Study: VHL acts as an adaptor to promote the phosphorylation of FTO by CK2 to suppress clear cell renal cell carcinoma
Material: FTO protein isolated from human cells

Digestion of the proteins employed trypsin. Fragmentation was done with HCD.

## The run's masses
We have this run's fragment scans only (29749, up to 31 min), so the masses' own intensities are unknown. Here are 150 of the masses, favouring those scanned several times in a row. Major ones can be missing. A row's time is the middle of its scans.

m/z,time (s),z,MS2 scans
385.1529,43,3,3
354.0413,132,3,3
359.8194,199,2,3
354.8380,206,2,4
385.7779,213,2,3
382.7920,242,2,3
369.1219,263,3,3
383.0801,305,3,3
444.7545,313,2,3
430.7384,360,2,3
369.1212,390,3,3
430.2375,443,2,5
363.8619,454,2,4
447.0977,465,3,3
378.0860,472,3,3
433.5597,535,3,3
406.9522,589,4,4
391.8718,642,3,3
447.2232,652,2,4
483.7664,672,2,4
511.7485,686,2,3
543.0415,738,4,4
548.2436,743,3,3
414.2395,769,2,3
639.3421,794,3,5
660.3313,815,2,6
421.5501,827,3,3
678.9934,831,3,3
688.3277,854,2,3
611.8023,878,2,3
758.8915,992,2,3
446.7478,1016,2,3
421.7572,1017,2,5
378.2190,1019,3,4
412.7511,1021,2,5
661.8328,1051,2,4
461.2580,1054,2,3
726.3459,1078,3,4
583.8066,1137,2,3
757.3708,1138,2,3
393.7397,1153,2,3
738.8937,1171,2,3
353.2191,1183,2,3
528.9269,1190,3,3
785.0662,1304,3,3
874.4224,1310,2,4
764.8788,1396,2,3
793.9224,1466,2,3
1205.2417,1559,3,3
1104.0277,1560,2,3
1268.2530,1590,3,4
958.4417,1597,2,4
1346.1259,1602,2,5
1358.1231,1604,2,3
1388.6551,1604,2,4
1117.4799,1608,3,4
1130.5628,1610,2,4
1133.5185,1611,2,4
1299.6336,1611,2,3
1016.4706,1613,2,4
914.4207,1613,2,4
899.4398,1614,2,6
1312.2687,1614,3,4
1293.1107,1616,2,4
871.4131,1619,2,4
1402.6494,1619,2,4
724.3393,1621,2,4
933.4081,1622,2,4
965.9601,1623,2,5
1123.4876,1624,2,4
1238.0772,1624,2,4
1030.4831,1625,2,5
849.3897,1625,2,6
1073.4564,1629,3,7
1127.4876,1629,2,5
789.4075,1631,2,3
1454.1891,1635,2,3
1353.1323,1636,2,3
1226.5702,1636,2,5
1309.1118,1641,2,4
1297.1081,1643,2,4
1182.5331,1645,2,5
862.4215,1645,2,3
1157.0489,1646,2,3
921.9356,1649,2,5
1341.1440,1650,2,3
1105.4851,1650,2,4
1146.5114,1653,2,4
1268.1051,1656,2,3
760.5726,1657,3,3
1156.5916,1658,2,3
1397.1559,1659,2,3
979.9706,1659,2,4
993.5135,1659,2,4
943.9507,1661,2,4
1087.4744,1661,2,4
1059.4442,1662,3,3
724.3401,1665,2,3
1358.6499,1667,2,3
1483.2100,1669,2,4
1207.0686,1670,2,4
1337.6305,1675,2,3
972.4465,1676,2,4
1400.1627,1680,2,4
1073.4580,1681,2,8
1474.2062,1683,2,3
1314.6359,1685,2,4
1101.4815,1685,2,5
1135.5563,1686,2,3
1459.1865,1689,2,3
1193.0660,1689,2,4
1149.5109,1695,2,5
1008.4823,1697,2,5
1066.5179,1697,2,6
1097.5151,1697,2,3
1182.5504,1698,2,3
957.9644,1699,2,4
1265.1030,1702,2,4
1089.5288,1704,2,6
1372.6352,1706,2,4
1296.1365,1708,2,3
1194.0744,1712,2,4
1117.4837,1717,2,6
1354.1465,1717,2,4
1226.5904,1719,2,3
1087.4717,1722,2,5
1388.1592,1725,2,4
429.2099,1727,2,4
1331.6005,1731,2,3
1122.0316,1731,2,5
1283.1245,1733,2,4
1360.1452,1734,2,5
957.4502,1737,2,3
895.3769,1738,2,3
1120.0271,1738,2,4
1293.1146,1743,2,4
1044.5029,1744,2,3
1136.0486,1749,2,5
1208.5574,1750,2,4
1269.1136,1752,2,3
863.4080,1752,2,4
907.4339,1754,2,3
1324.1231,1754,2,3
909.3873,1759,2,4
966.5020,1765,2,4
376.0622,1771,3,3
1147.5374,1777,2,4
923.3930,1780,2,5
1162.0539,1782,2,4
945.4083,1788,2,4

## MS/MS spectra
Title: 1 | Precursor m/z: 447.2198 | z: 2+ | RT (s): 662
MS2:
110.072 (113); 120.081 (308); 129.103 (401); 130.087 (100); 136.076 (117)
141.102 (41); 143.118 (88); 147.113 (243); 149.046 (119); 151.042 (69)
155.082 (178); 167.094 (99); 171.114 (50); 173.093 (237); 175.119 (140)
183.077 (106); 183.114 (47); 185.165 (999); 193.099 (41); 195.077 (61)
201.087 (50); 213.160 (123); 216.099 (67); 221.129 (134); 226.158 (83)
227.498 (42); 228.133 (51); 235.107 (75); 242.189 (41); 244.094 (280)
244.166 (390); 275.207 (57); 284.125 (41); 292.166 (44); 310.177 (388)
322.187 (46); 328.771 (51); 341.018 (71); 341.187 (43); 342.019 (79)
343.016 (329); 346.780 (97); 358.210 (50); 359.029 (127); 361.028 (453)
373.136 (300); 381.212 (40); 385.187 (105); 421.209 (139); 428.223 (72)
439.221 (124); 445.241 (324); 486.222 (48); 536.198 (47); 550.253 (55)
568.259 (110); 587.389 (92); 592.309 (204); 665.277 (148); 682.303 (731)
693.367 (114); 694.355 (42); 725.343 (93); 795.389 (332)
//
What each peak is: {"129.103": "y1-18", "244.166": "y2", "445.241": "y4", "120.081": "F immonium", "147.113": "y1", "173.093": "a2", "592.309": "y5", "693.367": "y6", "183.077": "b2-18", "130.087": "y1-17", "226.158": "y2-18", "201.087": "b2", "358.210": "y3", "341.187": "y3-17", "284.125": "b3-18"}
Suggested sequence: EATFSNPK, almost certain, 99%
From: Cold shock domain-containing protein E1 (CSDE1, O75534)

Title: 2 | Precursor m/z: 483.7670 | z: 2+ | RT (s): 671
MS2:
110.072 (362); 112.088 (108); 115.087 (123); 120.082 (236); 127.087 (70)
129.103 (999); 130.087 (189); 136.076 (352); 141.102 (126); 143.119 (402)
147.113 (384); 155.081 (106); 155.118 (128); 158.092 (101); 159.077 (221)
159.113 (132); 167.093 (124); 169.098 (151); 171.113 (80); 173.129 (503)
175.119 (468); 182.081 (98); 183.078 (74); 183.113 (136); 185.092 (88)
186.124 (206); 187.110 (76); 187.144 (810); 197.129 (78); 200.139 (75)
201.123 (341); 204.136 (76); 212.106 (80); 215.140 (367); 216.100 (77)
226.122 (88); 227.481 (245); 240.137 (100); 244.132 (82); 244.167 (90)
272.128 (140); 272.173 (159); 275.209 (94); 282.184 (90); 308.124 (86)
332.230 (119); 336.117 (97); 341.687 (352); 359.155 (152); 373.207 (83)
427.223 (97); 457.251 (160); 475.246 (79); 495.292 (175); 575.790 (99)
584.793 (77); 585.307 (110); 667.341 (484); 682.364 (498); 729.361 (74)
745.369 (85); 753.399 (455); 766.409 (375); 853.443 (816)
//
What each peak is: {"129.103": "y1-18", "853.443": "y7", "173.129": "a2", "667.341": "y5", "147.113": "y1", "766.409": "y6", "136.076": "Y immonium", "201.123": "b2", "130.087": "y1-17", "495.292": "y4", "359.155": "internal-SVD(+57.02)", "183.113": "b2-18", "332.230": "y3", "427.223": "y7^2+", "275.209": "y2", "282.184": "b3-18", "475.246": "parent-17^2+"}
Suggested sequence: LSVD(+57.02)YGKK, highly likely, 90%
From: Tubulin alpha-1B chain (TUBA1B, P68363) (or a close relative)

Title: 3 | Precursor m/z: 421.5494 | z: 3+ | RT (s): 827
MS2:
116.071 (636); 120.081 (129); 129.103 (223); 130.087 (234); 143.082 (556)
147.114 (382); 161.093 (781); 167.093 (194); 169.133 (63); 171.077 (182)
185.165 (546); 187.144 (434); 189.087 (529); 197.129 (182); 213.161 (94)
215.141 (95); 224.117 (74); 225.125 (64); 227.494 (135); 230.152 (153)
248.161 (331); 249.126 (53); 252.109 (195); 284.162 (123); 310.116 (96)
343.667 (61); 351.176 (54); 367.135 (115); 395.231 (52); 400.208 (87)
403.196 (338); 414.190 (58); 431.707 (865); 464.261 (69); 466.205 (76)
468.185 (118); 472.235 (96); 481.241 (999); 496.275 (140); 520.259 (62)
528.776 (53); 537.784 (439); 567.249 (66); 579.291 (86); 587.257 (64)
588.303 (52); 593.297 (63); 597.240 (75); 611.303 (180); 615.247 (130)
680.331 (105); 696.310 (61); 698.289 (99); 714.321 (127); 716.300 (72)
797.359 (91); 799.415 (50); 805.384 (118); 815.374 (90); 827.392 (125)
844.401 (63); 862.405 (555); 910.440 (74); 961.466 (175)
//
What each peak is: {"481.241": "y8^2+", "431.707": "y7^2+", "161.093": "a2", "116.071": "y2-17^2+", "862.405": "y7", "185.165": "internal-LV-28", "189.087": "b2", "537.784": "y9^2+", "187.144": "internal-TL-28", "147.114": "y1", "403.196": "y6^2+", "248.161": "y2", "130.087": "y1-17", "129.103": "y1-18", "252.109": "internal-GH(+57.02)", "197.129": "internal-TL-18", "171.077": "b2-18", "611.303": "y5", "961.466": "y8", "230.152": "y2-18", "496.275": "y4", "120.081": "F immonium", "284.162": "b3-18", "805.384": "y6", "468.185": "internal-GH(+57.02)DT", "367.135": "internal-GH(+57.02)D", "472.235": "y8-18^2+", "310.116": "internal-H(+57.02)D", "215.141": "internal-TL", "213.161": "internal-LV", "466.205": "internal-VGH(+57.02)D", "464.261": "internal-LVGH(+57.02)", "593.297": "y5-18", "844.401": "y7-18", "351.176": "internal-VGH(+57.02)", "528.776": "y9-18^2+", "588.303": "y10^2+", "395.231": "y3"}
Suggested sequence: STLVGH(+57.02)DTFTK, highly likely, 90%
From: Streptavidin (P22629, Streptomyces avidinii), a common contaminant

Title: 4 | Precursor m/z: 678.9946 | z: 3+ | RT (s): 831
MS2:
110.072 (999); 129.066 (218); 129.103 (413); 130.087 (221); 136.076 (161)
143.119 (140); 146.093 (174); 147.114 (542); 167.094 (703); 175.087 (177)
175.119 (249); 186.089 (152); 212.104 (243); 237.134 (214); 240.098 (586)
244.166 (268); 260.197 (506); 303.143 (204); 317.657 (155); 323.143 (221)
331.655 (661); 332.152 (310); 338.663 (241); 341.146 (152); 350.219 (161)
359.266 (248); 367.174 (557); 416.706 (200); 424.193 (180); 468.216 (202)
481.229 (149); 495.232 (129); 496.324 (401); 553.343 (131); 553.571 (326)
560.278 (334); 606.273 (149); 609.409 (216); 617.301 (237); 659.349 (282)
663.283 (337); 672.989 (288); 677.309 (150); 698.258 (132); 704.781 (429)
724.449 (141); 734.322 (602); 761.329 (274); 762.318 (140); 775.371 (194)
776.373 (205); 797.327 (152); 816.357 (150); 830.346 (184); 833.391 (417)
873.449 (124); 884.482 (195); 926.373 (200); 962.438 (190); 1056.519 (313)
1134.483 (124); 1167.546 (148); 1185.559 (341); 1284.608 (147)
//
What each peak is: {"110.072": "H immonium", "331.655": "b5-18^2+", "734.322": "b6-17", "240.098": "b2-17", "367.174": "b6-18^2+", "147.114": "y1", "260.197": "y2", "704.781": "b12-18^2+", "833.391": "b7-17", "129.103": "y1-18", "496.324": "y4", "1185.559": "y10", "663.283": "b5-17", "1056.519": "y9", "332.152": "b5-17^2+", "672.989": "parent-18^3+", "761.329": "b13-18^2+", "359.266": "y3", "130.087": "y1-17", "609.409": "y5", "237.134": "internal-HV", "468.216": "b4-18", "416.706": "b7-18^2+", "775.371": "y13^2+", "962.438": "b8-17", "830.346": "b14-17^2+", "424.193": "internal-TQH(+57.02)", "350.219": "internal-IHV", "341.146": "b3-17", "481.229": "b8-18^2+", "1167.546": "y10-18", "495.232": "internal-TQH(+57.02)A", "1134.483": "b10-17"}
Suggested sequence: QQTQH(+57.02)AVEGDC(+57.02)DIHVLK, more likely than not, 75%
From: Alpha-2-HS-glycoprotein (AHSG, P12763, Bos taurus), a common contaminant, if the peptide is right

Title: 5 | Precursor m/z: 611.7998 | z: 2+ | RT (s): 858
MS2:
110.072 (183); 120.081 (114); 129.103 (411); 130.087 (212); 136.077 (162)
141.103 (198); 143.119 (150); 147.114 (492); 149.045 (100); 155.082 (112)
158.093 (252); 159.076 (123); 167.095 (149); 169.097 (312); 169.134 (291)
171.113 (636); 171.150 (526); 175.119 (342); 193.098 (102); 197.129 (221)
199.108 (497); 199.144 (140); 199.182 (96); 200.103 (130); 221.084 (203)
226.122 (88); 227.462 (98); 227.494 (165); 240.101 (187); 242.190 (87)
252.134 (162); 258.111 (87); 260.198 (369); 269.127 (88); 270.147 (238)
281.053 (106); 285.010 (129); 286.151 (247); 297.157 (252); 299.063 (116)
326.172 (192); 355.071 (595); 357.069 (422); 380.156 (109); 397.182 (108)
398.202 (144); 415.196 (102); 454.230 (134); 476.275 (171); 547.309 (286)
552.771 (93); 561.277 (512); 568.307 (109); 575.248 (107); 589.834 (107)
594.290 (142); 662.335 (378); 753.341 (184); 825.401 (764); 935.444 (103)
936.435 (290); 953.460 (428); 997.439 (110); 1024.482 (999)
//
What each peak is: {"1024.482": "y9", "825.401": "y7", "171.113": "a2", "561.277": "b5", "199.108": "b2", "147.114": "y1", "953.460": "y8", "129.103": "y1-18", "662.335": "y6", "260.198": "y2", "169.097": "internal-PA", "936.435": "y8-17", "547.309": "y5", "297.157": "internal-PAQ", "270.147": "b3", "130.087": "y1-17", "141.103": "internal-PA-28", "476.275": "y4", "136.077": "Y immonium", "252.134": "b3-18", "398.202": "b4", "200.103": "internal-AQ", "159.076": "internal-AS", "575.248": "internal-PAQYD", "935.444": "y8-18", "552.771": "y10-17^2+"}
Suggested sequence: TPAQYDASELK, almost certain, 99%
From: Annexin A2 (ANXA2, P07355) (or a close relative)

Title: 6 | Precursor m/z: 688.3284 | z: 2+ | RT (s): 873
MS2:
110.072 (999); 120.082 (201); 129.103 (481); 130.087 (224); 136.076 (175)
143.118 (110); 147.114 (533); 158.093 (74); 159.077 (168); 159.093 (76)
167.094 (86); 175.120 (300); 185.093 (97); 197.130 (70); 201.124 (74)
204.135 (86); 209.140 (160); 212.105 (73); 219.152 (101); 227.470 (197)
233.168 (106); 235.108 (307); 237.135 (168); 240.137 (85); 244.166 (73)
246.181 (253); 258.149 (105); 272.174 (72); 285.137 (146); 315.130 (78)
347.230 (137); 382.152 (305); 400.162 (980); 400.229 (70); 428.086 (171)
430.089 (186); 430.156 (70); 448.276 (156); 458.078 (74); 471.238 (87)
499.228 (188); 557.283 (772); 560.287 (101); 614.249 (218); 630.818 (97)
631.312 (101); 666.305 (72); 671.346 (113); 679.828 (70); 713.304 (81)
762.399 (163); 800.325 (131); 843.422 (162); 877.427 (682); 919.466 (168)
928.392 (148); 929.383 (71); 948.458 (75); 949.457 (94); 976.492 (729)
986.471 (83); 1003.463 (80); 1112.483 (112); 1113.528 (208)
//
What each peak is: {"110.072": "H immonium", "400.162": "b3", "557.283": "y9^2+", "976.492": "y8", "877.427": "y7", "147.114": "y1", "129.103": "y1-18", "235.108": "a2", "382.152": "b3-18", "246.181": "y2", "130.087": "y1-17", "614.249": "b5", "120.082": "F immonium", "499.228": "b4", "237.135": "internal-HV", "762.399": "y6", "209.140": "internal-HV-28", "448.276": "y4", "928.392": "b7", "285.137": "internal-FH", "347.230": "y3", "800.325": "b6", "1112.483": "b9-18", "630.818": "y10^2+", "471.238": "a4", "315.130": "internal-E(+57.02)Q", "201.124": "internal-TV", "679.828": "parent-17^2+", "430.156": "internal-DE(+57.02)Q"}
Suggested sequence: DFHVDE(+57.02)QTTVK, highly likely, 90%
From: Alpha-1-antiproteinase (SERPINA1, P34955, Bos taurus), a common contaminant

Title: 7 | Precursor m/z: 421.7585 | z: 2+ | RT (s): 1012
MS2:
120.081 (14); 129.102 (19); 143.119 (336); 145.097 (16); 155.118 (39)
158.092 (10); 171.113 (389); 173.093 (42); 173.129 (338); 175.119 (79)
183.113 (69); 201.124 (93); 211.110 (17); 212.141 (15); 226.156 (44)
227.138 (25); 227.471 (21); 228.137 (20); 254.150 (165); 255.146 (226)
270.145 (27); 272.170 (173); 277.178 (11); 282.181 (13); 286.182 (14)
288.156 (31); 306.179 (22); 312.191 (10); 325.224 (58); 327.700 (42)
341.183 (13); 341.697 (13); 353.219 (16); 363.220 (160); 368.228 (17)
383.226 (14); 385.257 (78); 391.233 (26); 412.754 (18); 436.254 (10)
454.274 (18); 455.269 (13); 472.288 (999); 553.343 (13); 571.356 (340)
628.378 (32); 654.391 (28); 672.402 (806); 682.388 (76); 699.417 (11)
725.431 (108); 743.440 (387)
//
What each peak is: {"472.288": "y4", "672.402": "y6", "171.113": "b2", "743.440": "y7", "173.129": "internal-TV-28", "143.119": "a2", "255.146": "y2-17", "272.170": "y2", "254.150": "b3-18", "363.220": "y7-18^2+", "725.431": "y7-18", "201.124": "internal-TV", "175.119": "y1", "385.257": "y3", "183.113": "internal-TV-18", "173.093": "internal-AT", "327.700": "y6-18^2+", "288.156": "internal-TVS", "654.391": "y6-18", "270.145": "internal-TVS-18", "228.137": "y4-17^2+", "412.754": "parent-18^2+", "454.274": "y4-18", "368.228": "y3-17", "353.219": "b4-18", "145.097": "internal-AT-28", "286.182": "y5^2+", "277.178": "y5-18^2+", "158.092": "y1-17"}
Suggested sequence: VATVSLPR, almost certain, 99%
From: Trypsin (P00761, Sus scrofa), a common contaminant

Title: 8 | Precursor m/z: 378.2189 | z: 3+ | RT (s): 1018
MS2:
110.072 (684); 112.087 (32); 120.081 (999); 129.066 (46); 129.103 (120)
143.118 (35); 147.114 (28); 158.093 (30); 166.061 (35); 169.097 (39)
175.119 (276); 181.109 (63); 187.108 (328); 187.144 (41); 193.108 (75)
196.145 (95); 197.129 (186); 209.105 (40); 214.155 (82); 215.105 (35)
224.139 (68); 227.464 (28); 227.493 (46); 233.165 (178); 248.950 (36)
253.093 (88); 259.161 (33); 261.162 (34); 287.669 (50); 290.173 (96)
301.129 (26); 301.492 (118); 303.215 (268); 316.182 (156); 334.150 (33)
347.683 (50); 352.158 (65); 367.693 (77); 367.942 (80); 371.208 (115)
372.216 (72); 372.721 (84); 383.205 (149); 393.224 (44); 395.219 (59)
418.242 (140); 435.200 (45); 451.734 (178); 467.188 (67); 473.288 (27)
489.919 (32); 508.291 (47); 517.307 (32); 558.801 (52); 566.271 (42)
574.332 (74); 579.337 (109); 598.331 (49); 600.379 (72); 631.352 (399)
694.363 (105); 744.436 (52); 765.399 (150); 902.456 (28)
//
What each peak is: {"120.081": "F immonium", "631.352": "y6", "175.119": "y1", "303.215": "y2", "233.165": "internal-IF-28", "316.182": "y6^2+", "418.242": "y3", "371.208": "b3-18", "372.721": "y7^2+", "214.155": "a2", "574.332": "y5", "372.216": "parent-18^3+", "224.139": "b2-18", "744.436": "y7", "287.669": "y5^2+", "598.331": "b6-18", "261.162": "internal-IF", "259.161": "y4^2+", "517.307": "y4", "112.087": "R-17 immonium", "158.093": "y1-17"}
Suggested sequence: QIFLGGVDKR, almost certain, 99%
From: ADP/ATP translocase 2 (SLC25A5, P05141)

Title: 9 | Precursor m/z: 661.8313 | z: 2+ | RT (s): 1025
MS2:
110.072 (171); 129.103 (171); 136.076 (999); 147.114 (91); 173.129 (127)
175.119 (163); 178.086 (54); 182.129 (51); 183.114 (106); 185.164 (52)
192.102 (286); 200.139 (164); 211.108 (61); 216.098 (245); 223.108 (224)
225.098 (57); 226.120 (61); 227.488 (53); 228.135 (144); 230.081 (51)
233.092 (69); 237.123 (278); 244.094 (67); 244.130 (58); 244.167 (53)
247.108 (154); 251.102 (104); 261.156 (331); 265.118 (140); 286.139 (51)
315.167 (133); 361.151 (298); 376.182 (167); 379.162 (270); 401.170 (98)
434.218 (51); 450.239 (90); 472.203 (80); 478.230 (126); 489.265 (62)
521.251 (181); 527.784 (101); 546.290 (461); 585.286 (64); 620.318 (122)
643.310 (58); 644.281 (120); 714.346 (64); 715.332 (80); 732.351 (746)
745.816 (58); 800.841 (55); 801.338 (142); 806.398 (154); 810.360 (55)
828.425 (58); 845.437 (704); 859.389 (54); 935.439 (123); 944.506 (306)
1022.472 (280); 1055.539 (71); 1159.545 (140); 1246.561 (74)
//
What each peak is: {"136.076": "Y immonium", "732.351": "y7", "845.437": "y8", "546.290": "y5", "261.156": "y2", "944.506": "y9", "361.151": "b3-18", "379.162": "b3", "216.098": "internal-SQ", "223.108": "a2", "129.103": "y1-18", "376.182": "y3", "200.139": "internal-QV-28", "228.135": "internal-QV", "315.167": "internal-SQV", "478.230": "b4", "644.281": "y6-17", "251.102": "b2", "527.784": "y10-18^2+", "401.170": "internal-N(+0.98)GLD", "147.114": "y1", "715.332": "y7-17", "1055.539": "y10-17", "233.092": "b2-18", "244.094": "internal-AN(+0.98)G", "714.346": "y7-18", "489.265": "y4", "643.310": "y6-18", "244.130": "y2-17", "286.139": "internal-N(+0.98)GL"}
Suggested sequence: YSQVLAN(+0.98)GLDNK, highly likely, 95%
From: Small ribosomal subunit protein uS13 (RPS18, P62269)

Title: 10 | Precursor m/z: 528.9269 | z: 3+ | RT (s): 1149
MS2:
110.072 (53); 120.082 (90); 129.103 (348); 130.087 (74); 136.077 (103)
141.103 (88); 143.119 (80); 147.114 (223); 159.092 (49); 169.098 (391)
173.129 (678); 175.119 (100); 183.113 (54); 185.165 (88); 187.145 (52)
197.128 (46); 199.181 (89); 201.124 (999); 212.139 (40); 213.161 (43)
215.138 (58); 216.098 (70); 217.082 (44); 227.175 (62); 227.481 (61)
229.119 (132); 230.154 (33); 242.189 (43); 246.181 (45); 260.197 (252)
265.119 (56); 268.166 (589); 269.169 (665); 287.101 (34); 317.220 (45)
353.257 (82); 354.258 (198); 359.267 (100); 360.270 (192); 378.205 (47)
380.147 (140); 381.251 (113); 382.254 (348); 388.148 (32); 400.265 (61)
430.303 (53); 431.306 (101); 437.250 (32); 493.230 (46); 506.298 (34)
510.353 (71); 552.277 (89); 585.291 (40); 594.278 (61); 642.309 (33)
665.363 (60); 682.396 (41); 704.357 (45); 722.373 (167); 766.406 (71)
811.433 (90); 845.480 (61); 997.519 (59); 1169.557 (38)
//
What each peak is: {"201.124": "b2", "173.129": "a2", "129.103": "y1-18", "147.114": "y1", "811.433": "y7", "130.087": "y1-17", "665.363": "y6-17", "997.519": "y8", "183.113": "b2-18", "430.303": "y4", "110.072": "H immonium", "159.092": "W immonium", "246.181": "y2", "317.220": "y3", "682.396": "y6", "585.291": "y9^2+", "1169.557": "y9", "642.309": "y10^2+", "388.148": "internal-TND(+57.02)"}
Suggested sequence: SLTND(+57.02)WEDHLAVK, highly likely, 90%
From: Heat shock protein HSP 90-beta (HSP90AB1, P08238) (or a close relative)

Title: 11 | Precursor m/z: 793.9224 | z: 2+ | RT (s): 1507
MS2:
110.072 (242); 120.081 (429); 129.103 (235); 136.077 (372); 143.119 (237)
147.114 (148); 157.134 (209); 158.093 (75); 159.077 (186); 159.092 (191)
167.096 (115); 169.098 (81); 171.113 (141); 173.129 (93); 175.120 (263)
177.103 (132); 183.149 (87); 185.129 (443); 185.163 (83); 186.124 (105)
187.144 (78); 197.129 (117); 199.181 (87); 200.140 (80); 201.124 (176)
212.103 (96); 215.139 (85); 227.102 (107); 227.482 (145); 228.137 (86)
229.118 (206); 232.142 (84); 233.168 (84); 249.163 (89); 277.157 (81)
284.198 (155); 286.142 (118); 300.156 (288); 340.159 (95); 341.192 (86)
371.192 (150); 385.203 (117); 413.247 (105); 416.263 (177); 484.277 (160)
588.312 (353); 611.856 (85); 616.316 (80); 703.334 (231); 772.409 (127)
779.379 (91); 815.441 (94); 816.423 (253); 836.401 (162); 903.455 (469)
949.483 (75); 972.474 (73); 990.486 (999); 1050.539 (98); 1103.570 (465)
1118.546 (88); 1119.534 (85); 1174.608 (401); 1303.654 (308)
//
What each peak is: {"990.486": "y10", "903.455": "y9", "1103.570": "y11", "185.129": "b2", "1174.608": "y12", "588.312": "y6", "1303.654": "y13", "300.156": "internal-AVE", "175.120": "y1", "816.423": "y8", "143.119": "internal-AV-28", "703.334": "y7", "157.134": "a2", "229.118": "internal-VE", "416.263": "y4", "201.124": "internal-LS", "484.277": "b5", "284.198": "b3", "371.192": "internal-AVEA", "171.113": "internal-AV", "286.142": "internal-LDG", "173.129": "internal-LS-28", "232.142": "y2", "158.093": "y1-17", "972.474": "y10-18"}
Suggested sequence: LAVEALSSLDGDLAGR, almost certain, 99%
From: Creatine kinase B-type (CKB, P12277)

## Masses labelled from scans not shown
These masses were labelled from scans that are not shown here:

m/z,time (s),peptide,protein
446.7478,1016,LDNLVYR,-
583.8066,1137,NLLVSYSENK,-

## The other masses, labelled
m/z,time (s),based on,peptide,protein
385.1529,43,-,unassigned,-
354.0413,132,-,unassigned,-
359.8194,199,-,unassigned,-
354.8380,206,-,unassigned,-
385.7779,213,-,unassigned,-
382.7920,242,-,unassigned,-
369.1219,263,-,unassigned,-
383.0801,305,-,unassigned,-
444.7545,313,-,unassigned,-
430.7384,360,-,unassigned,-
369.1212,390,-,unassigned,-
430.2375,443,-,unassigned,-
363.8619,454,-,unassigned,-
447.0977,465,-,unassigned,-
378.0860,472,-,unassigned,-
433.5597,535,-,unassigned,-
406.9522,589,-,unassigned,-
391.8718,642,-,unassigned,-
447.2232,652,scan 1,EATFSNPK,CSDE1
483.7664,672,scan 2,LSVD(+57.02)YGKK,TUBA1B (or a close relative)
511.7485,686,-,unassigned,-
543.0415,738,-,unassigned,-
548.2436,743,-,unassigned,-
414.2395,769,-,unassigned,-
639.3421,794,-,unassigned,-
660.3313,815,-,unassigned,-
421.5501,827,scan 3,STLVGH(+57.02)DTFTK,"Streptavidin (P22629) of Streptomyces avidinii, a contaminant"
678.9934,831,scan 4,QQTQH(+57.02)AVEGDC(+57.02)DIHVLK (uncertain),"AHSG of Bos taurus, a contaminant, if the peptide is right"
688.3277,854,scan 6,DFHVDE(+57.02)QTTVK,"SERPINA1 of Bos taurus, a contaminant"
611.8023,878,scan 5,TPAQYDASELK,ANXA2 (or a close relative)
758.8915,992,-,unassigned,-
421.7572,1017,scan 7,VATVSLPR,"Trypsin (P00761) of Sus scrofa, a contaminant"
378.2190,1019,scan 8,QIFLGGVDKR,SLC25A5
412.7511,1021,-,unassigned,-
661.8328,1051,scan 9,YSQVLAN(+0.98)GLDNK,RPS18
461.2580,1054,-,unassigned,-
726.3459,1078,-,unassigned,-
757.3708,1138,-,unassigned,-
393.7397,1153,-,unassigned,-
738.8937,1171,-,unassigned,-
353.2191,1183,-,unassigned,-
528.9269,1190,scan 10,SLTND(+57.02)WEDHLAVK,HSP90AB1 (or a close relative)
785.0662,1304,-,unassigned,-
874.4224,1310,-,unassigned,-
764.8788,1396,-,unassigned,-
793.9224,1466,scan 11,LAVEALSSLDGDLAGR,CKB
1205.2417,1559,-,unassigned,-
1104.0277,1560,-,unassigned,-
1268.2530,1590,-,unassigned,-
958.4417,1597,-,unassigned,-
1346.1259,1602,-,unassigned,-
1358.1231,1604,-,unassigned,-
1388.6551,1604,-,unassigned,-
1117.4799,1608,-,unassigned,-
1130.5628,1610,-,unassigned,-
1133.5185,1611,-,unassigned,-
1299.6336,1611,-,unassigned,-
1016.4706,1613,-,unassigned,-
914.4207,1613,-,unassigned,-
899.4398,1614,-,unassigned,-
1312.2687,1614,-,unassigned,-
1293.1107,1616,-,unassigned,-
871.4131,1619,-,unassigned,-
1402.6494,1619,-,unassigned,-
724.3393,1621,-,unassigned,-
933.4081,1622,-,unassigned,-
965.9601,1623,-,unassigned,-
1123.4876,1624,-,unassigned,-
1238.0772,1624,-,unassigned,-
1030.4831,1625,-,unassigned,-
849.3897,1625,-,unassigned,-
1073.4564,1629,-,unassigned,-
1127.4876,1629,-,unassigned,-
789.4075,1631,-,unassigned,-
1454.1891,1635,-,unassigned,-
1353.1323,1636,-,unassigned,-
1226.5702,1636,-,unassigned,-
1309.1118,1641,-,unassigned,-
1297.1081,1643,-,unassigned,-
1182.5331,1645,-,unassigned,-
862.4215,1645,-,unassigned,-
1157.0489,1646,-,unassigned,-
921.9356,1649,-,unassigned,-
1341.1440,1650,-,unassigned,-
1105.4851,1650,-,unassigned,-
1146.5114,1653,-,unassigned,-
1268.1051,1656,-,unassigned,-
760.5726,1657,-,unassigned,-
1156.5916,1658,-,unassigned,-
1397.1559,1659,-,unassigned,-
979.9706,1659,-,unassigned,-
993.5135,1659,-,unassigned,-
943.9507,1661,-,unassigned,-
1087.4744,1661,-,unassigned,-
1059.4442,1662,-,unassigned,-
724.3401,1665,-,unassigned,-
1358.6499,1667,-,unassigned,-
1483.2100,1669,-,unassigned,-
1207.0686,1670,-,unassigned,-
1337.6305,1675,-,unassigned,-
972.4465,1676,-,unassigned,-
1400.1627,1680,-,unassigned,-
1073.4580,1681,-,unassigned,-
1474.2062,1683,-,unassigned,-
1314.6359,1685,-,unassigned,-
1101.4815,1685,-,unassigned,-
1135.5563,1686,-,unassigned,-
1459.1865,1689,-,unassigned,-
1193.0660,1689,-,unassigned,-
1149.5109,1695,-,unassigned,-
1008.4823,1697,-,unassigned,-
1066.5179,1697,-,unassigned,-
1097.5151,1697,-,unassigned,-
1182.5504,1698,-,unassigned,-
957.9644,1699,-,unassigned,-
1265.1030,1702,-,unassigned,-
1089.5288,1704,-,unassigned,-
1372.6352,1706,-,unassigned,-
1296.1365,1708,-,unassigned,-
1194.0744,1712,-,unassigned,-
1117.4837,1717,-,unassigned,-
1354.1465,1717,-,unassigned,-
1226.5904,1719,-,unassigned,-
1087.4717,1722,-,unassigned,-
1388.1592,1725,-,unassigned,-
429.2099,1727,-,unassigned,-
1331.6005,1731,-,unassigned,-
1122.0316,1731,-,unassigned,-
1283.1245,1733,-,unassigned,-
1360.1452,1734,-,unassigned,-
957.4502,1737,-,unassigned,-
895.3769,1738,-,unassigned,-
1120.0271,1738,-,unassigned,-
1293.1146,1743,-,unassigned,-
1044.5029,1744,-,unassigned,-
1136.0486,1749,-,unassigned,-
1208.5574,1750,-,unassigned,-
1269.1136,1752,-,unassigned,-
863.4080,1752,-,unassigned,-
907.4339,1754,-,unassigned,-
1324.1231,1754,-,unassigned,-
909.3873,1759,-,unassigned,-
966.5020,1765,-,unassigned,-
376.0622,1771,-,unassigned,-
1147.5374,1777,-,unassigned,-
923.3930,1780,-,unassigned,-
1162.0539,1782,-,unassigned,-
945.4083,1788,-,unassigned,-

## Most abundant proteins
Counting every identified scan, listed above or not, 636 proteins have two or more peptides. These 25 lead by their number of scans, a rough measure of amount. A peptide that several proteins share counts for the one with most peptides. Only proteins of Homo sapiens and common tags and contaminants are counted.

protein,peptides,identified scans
"Albumin (ALB, P02769, Bos taurus), a common contaminant",76,144
"Alpha-ketoglutarate-dependent dioxygenase FTO (FTO, Q9C0B1)",41,75
"Serotransferrin (TF, Q29443, Bos taurus), a common contaminant",36,64
"Heat shock protein HSP 90-beta (HSP90AB1, P08238)",36,56
"Elongation factor 2 (EEF2, P13639)",33,48
"Fatty acid synthase (FASN, P49327)",36,44
"Acetyl-CoA carboxylase 1 (ACACA, Q13085)",34,38
"Clathrin heavy chain 1 (CLTC, Q00610)",32,37
"Heat shock cognate 71 kDa protein (HSPA8, P11142)",24,34
"Alpha-2-HS-glycoprotein (AHSG, P12763, Bos taurus), a common contaminant",16,33
"Alpha-2-macroglobulin (A2M, Q7SIH1, Bos taurus), a common contaminant",27,32
"Heat shock 70 kDa protein 1A (HSPA1A, P0DMV8)",20,29
"Small ribosomal subunit protein uS3 (RPS3, P23396)",17,28
"Tubulin alpha-1B chain (TUBA1B, P68363) (or a close relative)",18,27
"Alpha-1-antiproteinase (SERPINA1, P34955, Bos taurus), a common contaminant",18,27
"C-1-tetrahydrofolate synthase, cytoplasmic (MTHFD1, P11586)",24,26
"Elongation factor 1-alpha 1 (EEF1A1, P68104) (or a close relative)",17,26
"Streptavidin (P22629, Streptomyces avidinii), a common contaminant",15,26
"Keratin, type II cytoskeletal 1 (KRT1, P04264), a common contaminant",21,25
"Nucleolin (NCL, P19338)",17,25
"Plastin-3 (PLS3, P13797)",17,25
"Fructose-bisphosphate aldolase A (ALDOA, P04075)",16,25
"Alpha-enolase (ENO1, P06733)",15,24
"Pyruvate kinase PKM (PKM, P14618)",19,23
"Myosin-9 (MYH9, P35579)",17,23